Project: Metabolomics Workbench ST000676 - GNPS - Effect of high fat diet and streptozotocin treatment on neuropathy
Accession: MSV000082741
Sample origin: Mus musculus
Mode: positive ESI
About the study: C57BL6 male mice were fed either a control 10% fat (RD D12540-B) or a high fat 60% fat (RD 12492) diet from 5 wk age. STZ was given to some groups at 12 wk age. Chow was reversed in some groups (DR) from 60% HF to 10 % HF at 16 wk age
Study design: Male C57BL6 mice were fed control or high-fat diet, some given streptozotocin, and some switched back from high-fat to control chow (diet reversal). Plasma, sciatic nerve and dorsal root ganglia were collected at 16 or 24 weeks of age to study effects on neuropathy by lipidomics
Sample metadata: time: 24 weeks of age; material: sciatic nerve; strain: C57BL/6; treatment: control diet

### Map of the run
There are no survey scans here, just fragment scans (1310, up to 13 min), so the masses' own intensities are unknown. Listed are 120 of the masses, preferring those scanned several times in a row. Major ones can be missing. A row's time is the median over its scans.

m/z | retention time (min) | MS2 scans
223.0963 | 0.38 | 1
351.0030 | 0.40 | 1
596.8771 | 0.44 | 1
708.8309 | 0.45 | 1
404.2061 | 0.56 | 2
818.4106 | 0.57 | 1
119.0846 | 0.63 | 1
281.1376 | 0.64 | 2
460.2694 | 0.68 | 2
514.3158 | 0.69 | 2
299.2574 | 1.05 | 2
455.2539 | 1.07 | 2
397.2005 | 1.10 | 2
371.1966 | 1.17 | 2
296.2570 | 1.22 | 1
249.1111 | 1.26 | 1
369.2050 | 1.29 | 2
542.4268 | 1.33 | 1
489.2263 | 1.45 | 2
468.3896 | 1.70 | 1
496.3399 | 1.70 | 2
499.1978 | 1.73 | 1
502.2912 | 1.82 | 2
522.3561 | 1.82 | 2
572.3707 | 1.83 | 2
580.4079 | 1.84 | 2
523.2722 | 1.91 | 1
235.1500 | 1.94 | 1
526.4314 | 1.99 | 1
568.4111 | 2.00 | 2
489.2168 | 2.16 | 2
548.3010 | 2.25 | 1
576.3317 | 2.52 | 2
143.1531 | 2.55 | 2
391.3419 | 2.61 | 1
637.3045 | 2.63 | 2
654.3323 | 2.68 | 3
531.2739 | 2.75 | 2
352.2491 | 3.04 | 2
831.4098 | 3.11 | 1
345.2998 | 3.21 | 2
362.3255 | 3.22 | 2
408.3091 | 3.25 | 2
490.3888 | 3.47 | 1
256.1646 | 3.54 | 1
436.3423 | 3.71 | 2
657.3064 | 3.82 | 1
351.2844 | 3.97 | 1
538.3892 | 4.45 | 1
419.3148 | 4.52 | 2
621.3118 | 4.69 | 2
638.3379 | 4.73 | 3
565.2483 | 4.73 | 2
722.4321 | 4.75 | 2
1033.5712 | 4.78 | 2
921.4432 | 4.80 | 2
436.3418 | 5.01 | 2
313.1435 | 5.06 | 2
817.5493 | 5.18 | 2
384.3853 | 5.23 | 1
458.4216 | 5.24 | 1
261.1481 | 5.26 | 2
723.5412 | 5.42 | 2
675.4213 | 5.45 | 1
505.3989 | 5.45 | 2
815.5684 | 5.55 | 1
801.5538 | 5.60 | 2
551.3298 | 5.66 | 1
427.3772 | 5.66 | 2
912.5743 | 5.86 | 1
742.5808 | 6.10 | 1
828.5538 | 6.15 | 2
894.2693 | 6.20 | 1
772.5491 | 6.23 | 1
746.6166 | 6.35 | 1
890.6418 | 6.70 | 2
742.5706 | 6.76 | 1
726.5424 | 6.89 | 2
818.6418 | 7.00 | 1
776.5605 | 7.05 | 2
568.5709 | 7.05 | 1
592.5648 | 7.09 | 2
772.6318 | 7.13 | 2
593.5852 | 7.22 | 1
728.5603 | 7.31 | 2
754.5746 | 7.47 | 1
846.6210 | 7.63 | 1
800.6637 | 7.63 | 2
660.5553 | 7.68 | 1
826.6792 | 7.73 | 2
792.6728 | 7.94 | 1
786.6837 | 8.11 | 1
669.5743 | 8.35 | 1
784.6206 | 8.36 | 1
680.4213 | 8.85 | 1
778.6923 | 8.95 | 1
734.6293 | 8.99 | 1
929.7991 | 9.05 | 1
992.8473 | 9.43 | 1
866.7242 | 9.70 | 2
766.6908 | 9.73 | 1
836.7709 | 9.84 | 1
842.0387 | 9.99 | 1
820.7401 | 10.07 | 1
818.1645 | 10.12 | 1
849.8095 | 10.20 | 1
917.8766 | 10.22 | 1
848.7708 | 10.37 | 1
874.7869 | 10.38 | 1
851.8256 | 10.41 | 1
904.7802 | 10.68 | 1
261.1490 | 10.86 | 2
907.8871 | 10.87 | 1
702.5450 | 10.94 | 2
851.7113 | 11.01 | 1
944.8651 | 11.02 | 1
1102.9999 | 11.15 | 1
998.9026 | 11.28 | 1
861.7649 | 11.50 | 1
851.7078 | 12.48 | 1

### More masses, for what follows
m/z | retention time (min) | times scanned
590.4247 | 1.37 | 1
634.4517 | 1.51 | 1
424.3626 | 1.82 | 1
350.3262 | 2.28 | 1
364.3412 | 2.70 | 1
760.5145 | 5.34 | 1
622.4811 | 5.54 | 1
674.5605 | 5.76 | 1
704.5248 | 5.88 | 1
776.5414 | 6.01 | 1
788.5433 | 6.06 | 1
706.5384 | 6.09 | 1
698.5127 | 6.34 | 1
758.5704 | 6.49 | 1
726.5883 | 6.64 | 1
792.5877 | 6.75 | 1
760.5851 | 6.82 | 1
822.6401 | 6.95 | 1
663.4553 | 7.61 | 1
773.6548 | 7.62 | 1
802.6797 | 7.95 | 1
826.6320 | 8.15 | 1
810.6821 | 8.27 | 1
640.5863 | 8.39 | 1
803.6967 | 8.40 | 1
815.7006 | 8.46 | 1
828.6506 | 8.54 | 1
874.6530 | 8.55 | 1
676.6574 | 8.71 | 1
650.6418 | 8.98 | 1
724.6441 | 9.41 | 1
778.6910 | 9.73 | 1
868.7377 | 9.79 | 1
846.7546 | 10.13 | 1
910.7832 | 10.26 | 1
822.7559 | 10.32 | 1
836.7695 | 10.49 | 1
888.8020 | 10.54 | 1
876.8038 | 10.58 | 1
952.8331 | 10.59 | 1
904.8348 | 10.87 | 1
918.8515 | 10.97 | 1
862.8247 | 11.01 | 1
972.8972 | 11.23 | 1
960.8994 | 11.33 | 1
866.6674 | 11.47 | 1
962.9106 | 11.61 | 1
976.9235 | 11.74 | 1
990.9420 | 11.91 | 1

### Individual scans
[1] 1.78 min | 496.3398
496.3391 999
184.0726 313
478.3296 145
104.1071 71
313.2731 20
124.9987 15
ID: Level 3: LPC 16:0 | C24H50NO7P | [M+H]+. Branching and the place of the chain on the backbone are not determined.

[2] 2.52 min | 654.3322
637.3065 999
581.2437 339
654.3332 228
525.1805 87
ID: Peaks explained: 637.3065 C33H51O8P2+, 581.2437 C29H43O8P2+, 525.1805 C25H35O8P2+. Tentatively CC(C)(C)c1ccc(OP2(=O)OCC3(CO2)COP(=O)(Oc2ccc(C(C)(C)C)cc2C(C)(C)C)OC3)c(C(C)(C)C)c1 (C33H50O8P2, [M+NH4]+).
Possible structures for C33H50O8P2 [M+NH4]+ (probability):
0.63 CC(C)(C)c1ccc(OP2(=O)OCC3(CO2)COP(=O)(Oc2ccc(C(C)(C)C)cc2C(C)(C)C)OC3)c(C(C)(C)C)c1
0.37 not listed

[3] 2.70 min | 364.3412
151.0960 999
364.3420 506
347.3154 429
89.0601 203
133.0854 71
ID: [M+NH4]+ of C20H42O4; probably 2-[2-(2-tetradecoxyethoxy)ethoxy]ethanol, CCCCCCCCCCCCCCOCCOCCOCCO or a near isomer.

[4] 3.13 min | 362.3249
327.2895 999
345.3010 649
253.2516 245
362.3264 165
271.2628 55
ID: Likely the lipid MG 17:0 (C20H40O4, [M+NH4]+).

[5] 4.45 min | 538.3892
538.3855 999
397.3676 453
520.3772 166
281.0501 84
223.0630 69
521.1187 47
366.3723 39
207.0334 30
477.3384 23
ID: Peaks explained: 520.3772 C27H55NO6P+, 397.3676 C25H49O3+, 366.3723 C24H48NO+. Level 3: LPE 22:0 | C27H56NO7P | [M+H]+. Branching and the place of the chain on the backbone are not determined.

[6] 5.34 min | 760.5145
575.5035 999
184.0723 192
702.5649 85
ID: PS 34:2, C40H74NO10P, [M+H]+; phosphatidylserine by its class-specific fragments. Sum composition; the individual chains are not resolved.

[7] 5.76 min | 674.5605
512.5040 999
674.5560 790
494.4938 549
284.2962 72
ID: Precursor loses C6H10O5 to 512.5040, C6H12O6 to 494.4938. Tentatively the lipid HexCer 32:0;O2 (C38H75NO8, [M+H]+).

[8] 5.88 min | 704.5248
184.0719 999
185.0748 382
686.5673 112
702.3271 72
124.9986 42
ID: Assigned product ions: 184.0719 C5H15NO4P+, 124.9986 C2H6O4P+. PC 30:1, C38H74NO8P, [M+H]+; phosphatidylcholine by its class-specific fragments. Sum composition; the individual chains are not resolved.

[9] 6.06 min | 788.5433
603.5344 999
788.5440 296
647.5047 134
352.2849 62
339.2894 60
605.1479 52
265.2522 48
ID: [M+H]+ of PS 36:2, C42H78NO10P (rule-based lipid annotation). Only the total of carbons and double bonds is known.

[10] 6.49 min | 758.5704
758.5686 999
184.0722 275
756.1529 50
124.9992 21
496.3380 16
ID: Fragments are those of a phosphatidylcholine. Mass fits PC 34:2, C42H80NO8P, as [M+H]+.

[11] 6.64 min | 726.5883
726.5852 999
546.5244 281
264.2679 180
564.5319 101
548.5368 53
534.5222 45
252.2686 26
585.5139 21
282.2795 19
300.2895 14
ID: Fragments are those of a hexosylceramide. Mass fits HexCer 18:1;O2/18:1, C42H79NO8, as [M+H]+. Double-bond positions are not determined.

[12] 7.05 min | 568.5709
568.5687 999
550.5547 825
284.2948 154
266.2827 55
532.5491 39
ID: [M+H]+ of Cer 36:0;O2, C36H73NO3; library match, given at the level the spectrum supports.

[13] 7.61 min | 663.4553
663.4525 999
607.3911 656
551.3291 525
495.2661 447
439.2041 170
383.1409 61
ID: C42H63O4P, seen as [M+H]+. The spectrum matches Tris(2,4-di-tert-butylphenyl)phosphate, CC(C)(C)c1ccc(OP(=O)(Oc2ccc(C(C)(C)C)cc2C(C)(C)C)Oc2ccc(C(C)(C)C)cc2C(C)(C)C)c(C(C)(C)C)c1 (MSI level 2).

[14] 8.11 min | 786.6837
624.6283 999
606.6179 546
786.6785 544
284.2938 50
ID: [M+H]+ of C46H91NO8. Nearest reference: HexCer 40:0;O2; the fit is partial. Only the total of carbons and double bonds is known.

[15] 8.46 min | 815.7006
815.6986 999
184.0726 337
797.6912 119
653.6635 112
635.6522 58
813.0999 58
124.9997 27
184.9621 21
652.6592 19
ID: Level 3: SM 42:1;O2 | C47H95N2O6P | [M+H]+.

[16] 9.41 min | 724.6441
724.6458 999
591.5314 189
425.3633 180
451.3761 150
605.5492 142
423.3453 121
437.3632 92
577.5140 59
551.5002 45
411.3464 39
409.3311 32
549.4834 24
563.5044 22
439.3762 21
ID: Peaks explained: 605.5492 C39H73O4+, 591.5314 C38H71O4+, 451.3761 C28H51O4+, 425.3633 C26H49O4+. triacylglycerol; TG 41:1; C44H82O6; [M+NH4]+.

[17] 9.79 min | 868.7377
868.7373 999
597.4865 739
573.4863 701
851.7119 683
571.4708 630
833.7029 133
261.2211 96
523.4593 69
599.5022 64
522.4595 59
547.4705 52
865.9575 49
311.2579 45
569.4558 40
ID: Assigned ions: 851.7119 C55H95O6+, 833.7029 C55H93O5+, 597.4865 C39H65O4+, 573.4863 C37H65O4+, 571.4708 C37H63O4+, 261.2211 C18H29O+. Level 3: TG 52:6 | C55H94O6 | [M+NH4]+.

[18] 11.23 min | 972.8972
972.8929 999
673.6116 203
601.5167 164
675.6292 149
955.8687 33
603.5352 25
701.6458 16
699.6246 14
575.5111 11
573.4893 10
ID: triacylglycerol; TG 59:3; C62H114O6; [M+NH4]+. Sum composition; the individual chains are not resolved.

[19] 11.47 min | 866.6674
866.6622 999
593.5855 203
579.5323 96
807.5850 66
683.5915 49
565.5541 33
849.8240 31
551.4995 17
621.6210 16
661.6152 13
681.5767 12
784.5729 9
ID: Tentatively the lipid PC 40:1 (C48H94NO8P, [M+Na]+). This scan alone may not settle the call.

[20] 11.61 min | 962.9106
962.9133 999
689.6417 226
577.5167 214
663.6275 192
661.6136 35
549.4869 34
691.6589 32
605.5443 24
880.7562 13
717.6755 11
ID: Lipid: TG 58:1 (C61H116O6, [M+NH4]+).

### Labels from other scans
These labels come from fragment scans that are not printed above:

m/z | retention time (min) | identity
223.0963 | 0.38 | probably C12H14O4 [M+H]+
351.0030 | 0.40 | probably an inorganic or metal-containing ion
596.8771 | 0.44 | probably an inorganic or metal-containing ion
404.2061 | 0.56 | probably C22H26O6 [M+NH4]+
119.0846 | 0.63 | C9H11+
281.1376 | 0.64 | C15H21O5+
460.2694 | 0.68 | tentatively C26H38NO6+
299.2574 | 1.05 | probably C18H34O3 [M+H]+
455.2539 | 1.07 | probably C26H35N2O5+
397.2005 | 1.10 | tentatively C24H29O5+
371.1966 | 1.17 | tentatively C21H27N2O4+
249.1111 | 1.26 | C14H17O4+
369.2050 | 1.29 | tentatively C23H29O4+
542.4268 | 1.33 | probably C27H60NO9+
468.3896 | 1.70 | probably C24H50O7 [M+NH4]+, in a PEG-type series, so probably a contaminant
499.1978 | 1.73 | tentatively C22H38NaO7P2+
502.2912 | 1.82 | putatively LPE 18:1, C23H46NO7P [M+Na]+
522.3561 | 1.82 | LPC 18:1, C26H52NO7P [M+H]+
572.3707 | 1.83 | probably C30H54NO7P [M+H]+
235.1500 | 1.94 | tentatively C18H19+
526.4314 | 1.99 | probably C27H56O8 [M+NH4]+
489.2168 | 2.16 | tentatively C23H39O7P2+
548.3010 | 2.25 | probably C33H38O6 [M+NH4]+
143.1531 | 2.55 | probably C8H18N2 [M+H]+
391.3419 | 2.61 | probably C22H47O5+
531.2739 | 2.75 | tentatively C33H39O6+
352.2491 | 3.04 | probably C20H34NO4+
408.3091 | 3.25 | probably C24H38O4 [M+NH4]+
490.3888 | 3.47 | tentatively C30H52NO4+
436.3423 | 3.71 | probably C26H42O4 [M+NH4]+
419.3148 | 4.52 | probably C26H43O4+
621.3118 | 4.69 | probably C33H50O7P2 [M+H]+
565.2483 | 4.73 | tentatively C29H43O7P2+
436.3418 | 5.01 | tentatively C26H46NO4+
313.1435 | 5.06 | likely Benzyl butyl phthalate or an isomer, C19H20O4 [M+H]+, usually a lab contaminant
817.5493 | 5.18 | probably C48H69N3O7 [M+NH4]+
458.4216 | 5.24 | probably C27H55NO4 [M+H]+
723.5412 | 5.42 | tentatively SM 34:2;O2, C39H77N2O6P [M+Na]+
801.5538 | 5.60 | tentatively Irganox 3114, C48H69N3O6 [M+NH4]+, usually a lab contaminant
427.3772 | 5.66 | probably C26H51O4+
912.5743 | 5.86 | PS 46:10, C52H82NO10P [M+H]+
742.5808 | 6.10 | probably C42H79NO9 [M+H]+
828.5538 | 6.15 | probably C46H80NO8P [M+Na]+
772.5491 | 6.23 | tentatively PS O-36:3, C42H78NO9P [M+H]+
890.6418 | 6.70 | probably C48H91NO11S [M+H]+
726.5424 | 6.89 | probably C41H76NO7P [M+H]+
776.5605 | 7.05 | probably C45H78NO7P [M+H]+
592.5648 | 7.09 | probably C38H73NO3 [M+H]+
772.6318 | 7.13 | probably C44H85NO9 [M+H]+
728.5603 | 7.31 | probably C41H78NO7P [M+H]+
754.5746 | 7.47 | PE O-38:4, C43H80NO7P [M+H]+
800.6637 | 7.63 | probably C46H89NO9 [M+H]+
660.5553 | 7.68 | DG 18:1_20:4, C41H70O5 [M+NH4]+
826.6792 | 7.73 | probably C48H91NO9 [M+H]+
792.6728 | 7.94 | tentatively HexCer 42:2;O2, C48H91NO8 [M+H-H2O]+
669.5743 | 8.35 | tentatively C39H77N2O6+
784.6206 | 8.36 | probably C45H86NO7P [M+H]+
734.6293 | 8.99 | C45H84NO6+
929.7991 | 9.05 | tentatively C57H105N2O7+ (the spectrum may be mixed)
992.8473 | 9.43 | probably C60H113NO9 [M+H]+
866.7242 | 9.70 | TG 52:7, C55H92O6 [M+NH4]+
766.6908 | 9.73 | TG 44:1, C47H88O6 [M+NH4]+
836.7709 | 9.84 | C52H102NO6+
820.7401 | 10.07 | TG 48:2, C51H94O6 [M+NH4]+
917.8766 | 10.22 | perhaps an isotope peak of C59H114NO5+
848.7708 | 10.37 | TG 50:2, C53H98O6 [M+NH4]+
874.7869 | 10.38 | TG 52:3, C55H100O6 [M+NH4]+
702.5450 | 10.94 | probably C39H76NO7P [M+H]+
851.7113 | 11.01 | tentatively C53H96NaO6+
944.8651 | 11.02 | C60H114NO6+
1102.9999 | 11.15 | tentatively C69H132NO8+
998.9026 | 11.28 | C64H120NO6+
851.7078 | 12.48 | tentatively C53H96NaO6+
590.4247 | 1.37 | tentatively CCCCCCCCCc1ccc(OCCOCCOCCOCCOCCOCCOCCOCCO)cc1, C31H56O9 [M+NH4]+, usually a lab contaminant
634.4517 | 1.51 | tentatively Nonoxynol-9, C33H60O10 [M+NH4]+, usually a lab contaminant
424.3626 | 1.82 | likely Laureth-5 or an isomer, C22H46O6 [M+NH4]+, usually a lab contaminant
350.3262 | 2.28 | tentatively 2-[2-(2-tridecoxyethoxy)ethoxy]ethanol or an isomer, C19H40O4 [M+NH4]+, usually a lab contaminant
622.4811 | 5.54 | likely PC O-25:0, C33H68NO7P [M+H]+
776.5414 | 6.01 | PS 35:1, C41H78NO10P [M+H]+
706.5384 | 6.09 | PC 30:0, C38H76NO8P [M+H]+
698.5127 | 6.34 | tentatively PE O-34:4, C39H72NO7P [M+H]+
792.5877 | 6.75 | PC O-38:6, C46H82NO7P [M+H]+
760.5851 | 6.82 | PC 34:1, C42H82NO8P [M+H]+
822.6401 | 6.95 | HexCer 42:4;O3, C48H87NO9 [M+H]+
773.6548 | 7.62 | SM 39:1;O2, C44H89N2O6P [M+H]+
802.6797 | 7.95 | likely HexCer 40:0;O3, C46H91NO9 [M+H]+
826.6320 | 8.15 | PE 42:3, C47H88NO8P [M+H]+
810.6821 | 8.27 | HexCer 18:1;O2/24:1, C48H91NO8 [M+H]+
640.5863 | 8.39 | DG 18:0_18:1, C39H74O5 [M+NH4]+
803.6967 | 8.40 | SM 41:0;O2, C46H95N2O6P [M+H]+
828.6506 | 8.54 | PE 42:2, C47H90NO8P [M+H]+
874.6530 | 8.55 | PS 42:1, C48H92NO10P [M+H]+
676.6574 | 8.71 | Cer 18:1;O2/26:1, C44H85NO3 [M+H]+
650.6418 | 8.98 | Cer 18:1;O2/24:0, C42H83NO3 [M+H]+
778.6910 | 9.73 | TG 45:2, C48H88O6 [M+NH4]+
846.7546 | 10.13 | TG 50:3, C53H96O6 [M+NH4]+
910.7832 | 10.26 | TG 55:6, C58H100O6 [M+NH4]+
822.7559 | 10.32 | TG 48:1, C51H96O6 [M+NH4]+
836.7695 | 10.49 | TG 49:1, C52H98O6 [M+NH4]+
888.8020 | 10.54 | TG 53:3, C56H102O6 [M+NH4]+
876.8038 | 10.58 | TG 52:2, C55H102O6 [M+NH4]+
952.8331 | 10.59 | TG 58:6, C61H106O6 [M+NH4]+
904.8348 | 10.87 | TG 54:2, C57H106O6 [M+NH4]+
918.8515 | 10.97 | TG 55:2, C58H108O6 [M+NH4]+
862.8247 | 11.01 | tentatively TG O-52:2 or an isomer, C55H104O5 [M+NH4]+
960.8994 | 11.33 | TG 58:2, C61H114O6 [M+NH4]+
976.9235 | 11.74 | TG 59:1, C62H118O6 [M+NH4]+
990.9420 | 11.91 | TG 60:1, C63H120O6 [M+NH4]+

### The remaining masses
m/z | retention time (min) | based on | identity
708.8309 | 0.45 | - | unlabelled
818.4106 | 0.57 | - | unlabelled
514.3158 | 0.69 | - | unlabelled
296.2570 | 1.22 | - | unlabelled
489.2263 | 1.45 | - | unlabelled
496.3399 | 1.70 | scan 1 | LPC 16:0, C24H50NO7P [M+H]+
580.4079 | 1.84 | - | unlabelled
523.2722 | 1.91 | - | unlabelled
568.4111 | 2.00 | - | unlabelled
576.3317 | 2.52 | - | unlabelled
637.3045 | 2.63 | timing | probably [M+H]+ of the molecule that gives 654.3323 (C33H50O8P2), usually a lab contaminant
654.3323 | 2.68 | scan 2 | tentatively CC(C)(C)c1ccc(OP2(=O)OCC3(CO2)COP(=O)(Oc2ccc(C(C)(C)C)cc2C(C)(C)C)OC3)c(C(C)(C)C)c1, C33H50O8P2 [M+NH4]+, usually a lab contaminant
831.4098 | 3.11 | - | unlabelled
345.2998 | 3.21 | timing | probably [M+H]+ of the molecule that gives 362.3255 (likely MG 17:0)
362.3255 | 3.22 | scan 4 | likely MG 17:0, C20H40O4 [M+NH4]+
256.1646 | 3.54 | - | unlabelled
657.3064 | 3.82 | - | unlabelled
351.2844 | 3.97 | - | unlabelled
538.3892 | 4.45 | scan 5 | LPE 22:0, C27H56NO7P [M+H]+
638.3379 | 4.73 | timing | probably [M+NH4]+ of the molecule that gives 621.3118 (C33H50O7P2)
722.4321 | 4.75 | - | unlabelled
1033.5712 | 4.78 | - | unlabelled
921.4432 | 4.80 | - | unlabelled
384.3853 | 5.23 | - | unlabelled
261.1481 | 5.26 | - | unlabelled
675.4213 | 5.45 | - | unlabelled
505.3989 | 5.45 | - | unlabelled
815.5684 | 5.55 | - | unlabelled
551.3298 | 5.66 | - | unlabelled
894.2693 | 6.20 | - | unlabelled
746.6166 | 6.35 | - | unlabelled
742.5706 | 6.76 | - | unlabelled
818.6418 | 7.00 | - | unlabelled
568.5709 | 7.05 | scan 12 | putatively Cer 36:0;O2, C36H73NO3 [M+H]+
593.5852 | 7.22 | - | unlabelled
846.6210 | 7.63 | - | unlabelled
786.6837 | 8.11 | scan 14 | tentatively HexCer 40:0;O2 or an isomer, C46H91NO8 [M+H]+
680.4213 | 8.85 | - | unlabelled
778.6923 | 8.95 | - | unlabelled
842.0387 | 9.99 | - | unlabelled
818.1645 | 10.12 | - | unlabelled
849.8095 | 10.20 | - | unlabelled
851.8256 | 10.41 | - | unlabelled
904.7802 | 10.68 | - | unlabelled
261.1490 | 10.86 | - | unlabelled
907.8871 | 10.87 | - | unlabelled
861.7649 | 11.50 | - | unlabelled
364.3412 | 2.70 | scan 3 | likely 2-[2-(2-tetradecoxyethoxy)ethoxy]ethanol or an isomer, C20H42O4 [M+NH4]+, usually a lab contaminant
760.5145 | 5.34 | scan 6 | PS 34:2, C40H74NO10P [M+H]+
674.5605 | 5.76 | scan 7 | tentatively HexCer 32:0;O2, C38H75NO8 [M+H]+
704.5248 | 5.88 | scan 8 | PC 30:1, C38H74NO8P [M+H]+
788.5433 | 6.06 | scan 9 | PS 36:2, C42H78NO10P [M+H]+
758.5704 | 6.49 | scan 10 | PC 34:2, C42H80NO8P [M+H]+
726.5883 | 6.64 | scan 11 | HexCer 18:1;O2/18:1, C42H79NO8 [M+H]+
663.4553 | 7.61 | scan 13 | putatively Tris(2,4-di-tert-butylphenyl)phosphate, C42H63O4P [M+H]+, usually a lab contaminant
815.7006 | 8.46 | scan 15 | SM 42:1;O2, C47H95N2O6P [M+H]+
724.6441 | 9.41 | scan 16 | TG 41:1, C44H82O6 [M+NH4]+
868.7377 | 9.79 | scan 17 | TG 52:6, C55H94O6 [M+NH4]+
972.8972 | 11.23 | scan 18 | TG 59:3, C62H114O6 [M+NH4]+
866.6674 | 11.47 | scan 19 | tentatively PC 40:1, C48H94NO8P [M+Na]+
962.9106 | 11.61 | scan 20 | TG 58:1, C61H116O6 [M+NH4]+

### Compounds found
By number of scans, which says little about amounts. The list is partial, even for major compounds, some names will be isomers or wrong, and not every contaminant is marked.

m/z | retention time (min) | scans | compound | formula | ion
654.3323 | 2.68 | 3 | tentatively CC(C)(C)c1ccc(OP2(=O)OCC3(CO2)COP(=O)(Oc2ccc(C(C)(C)C)cc2C(C)(C)C)OC3)c(C(C)(C)C)c1, usually a lab contaminant | C33H50O8P2 | [M+NH4]+
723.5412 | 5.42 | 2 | tentatively SM 34:2;O2 | C39H77N2O6P | [M+Na]+
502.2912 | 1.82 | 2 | putatively LPE 18:1 | C23H46NO7P | [M+Na]+
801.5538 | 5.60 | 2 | tentatively Irganox 3114, usually a lab contaminant | C48H69N3O6 | [M+NH4]+
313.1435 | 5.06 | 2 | likely Benzyl butyl phthalate or an isomer, usually a lab contaminant | C19H20O4 | [M+H]+
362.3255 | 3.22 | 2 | likely MG 17:0 | C20H40O4 | [M+NH4]+
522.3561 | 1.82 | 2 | LPC 18:1 | C26H52NO7P | [M+H]+
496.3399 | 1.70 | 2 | LPC 16:0 | C24H50NO7P | [M+H]+
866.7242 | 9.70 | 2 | TG 52:7 | C55H92O6 | [M+NH4]+
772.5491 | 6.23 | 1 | tentatively PS O-36:3 | C42H78NO9P | [M+H]+
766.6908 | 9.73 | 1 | TG 44:1 | C47H88O6 | [M+NH4]+
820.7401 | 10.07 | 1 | TG 48:2 | C51H94O6 | [M+NH4]+
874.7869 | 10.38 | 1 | TG 52:3 | C55H100O6 | [M+NH4]+
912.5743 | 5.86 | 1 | PS 46:10 | C52H82NO10P | [M+H]+
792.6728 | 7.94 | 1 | tentatively HexCer 42:2;O2 | C48H91NO8 | [M+H-H2O]+
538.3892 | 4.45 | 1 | LPE 22:0 | C27H56NO7P | [M+H]+
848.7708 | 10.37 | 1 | TG 50:2 | C53H98O6 | [M+NH4]+
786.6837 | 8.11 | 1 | tentatively HexCer 40:0;O2 or an isomer | C46H91NO8 | [M+H]+
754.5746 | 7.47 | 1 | PE O-38:4 | C43H80NO7P | [M+H]+
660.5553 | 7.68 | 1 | DG 18:1_20:4 | C41H70O5 | [M+NH4]+
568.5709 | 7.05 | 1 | putatively Cer 36:0;O2 | C36H73NO3 | [M+H]+
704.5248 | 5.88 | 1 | PC 30:1 | C38H74NO8P | [M+H]+
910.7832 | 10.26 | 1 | TG 55:6 | C58H100O6 | [M+NH4]+
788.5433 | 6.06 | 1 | PS 36:2 | C42H78NO10P | [M+H]+
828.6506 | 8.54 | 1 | PE 42:2 | C47H90NO8P | [M+H]+
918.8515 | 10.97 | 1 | TG 55:2 | C58H108O6 | [M+NH4]+
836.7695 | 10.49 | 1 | TG 49:1 | C52H98O6 | [M+NH4]+
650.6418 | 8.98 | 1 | Cer 18:1;O2/24:0 | C42H83NO3 | [M+H]+
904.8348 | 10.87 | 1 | TG 54:2 | C57H106O6 | [M+NH4]+
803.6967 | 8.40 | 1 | SM 41:0;O2 | C46H95N2O6P | [M+H]+
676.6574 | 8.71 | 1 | Cer 18:1;O2/26:1 | C44H85NO3 | [M+H]+
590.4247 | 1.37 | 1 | tentatively CCCCCCCCCc1ccc(OCCOCCOCCOCCOCCOCCOCCOCCO)cc1, usually a lab contaminant | C31H56O9 | [M+NH4]+
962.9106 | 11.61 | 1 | TG 58:1 | C61H116O6 | [M+NH4]+
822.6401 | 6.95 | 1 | HexCer 42:4;O3 | C48H87NO9 | [M+H]+
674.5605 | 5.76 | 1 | tentatively HexCer 32:0;O2 | C38H75NO8 | [M+H]+
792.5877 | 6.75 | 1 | PC O-38:6 | C46H82NO7P | [M+H]+
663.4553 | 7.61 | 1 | putatively Tris(2,4-di-tert-butylphenyl)phosphate, usually a lab contaminant | C42H63O4P | [M+H]+
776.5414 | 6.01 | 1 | PS 35:1 | C41H78NO10P | [M+H]+
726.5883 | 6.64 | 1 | HexCer 18:1;O2/18:1 | C42H79NO8 | [M+H]+
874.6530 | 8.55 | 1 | PS 42:1 | C48H92NO10P | [M+H]+
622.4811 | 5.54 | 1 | likely PC O-25:0 | C33H68NO7P | [M+H]+
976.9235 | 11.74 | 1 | TG 59:1 | C62H118O6 | [M+NH4]+
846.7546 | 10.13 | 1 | TG 50:3 | C53H96O6 | [M+NH4]+
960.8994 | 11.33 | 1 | TG 58:2 | C61H114O6 | [M+NH4]+
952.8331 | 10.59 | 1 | TG 58:6 | C61H106O6 | [M+NH4]+
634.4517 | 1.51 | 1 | tentatively Nonoxynol-9, usually a lab contaminant | C33H60O10 | [M+NH4]+
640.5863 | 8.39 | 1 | DG 18:0_18:1 | C39H74O5 | [M+NH4]+
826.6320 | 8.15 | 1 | PE 42:3 | C47H88NO8P | [M+H]+
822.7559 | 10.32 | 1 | TG 48:1 | C51H96O6 | [M+NH4]+
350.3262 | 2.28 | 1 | tentatively 2-[2-(2-tridecoxyethoxy)ethoxy]ethanol or an isomer, usually a lab contaminant | C19H40O4 | [M+NH4]+
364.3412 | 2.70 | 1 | likely 2-[2-(2-tetradecoxyethoxy)ethoxy]ethanol or an isomer, usually a lab contaminant | C20H42O4 | [M+NH4]+
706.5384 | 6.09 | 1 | PC 30:0 | C38H76NO8P | [M+H]+
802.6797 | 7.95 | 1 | likely HexCer 40:0;O3 | C46H91NO9 | [M+H]+
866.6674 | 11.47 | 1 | tentatively PC 40:1 | C48H94NO8P | [M+Na]+
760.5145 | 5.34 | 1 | PS 34:2 | C40H74NO10P | [M+H]+
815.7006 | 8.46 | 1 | SM 42:1;O2 | C47H95N2O6P | [M+H]+
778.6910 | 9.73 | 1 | TG 45:2 | C48H88O6 | [M+NH4]+
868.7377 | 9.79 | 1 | TG 52:6 | C55H94O6 | [M+NH4]+
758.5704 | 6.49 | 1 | PC 34:2 | C42H80NO8P | [M+H]+
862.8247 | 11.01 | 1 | tentatively TG O-52:2 or an isomer | C55H104O5 | [M+NH4]+
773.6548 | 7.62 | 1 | SM 39:1;O2 | C44H89N2O6P | [M+H]+
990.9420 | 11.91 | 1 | TG 60:1 | C63H120O6 | [M+NH4]+
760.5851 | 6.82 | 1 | PC 34:1 | C42H82NO8P | [M+H]+
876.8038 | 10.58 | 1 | TG 52:2 | C55H102O6 | [M+NH4]+
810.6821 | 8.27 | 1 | HexCer 18:1;O2/24:1 | C48H91NO8 | [M+H]+
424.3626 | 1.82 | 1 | likely Laureth-5 or an isomer, usually a lab contaminant | C22H46O6 | [M+NH4]+
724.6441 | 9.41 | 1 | TG 41:1 | C44H82O6 | [M+NH4]+
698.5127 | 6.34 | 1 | tentatively PE O-34:4 | C39H72NO7P | [M+H]+
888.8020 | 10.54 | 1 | TG 53:3 | C56H102O6 | [M+NH4]+
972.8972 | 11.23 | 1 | TG 59:3 | C62H114O6 | [M+NH4]+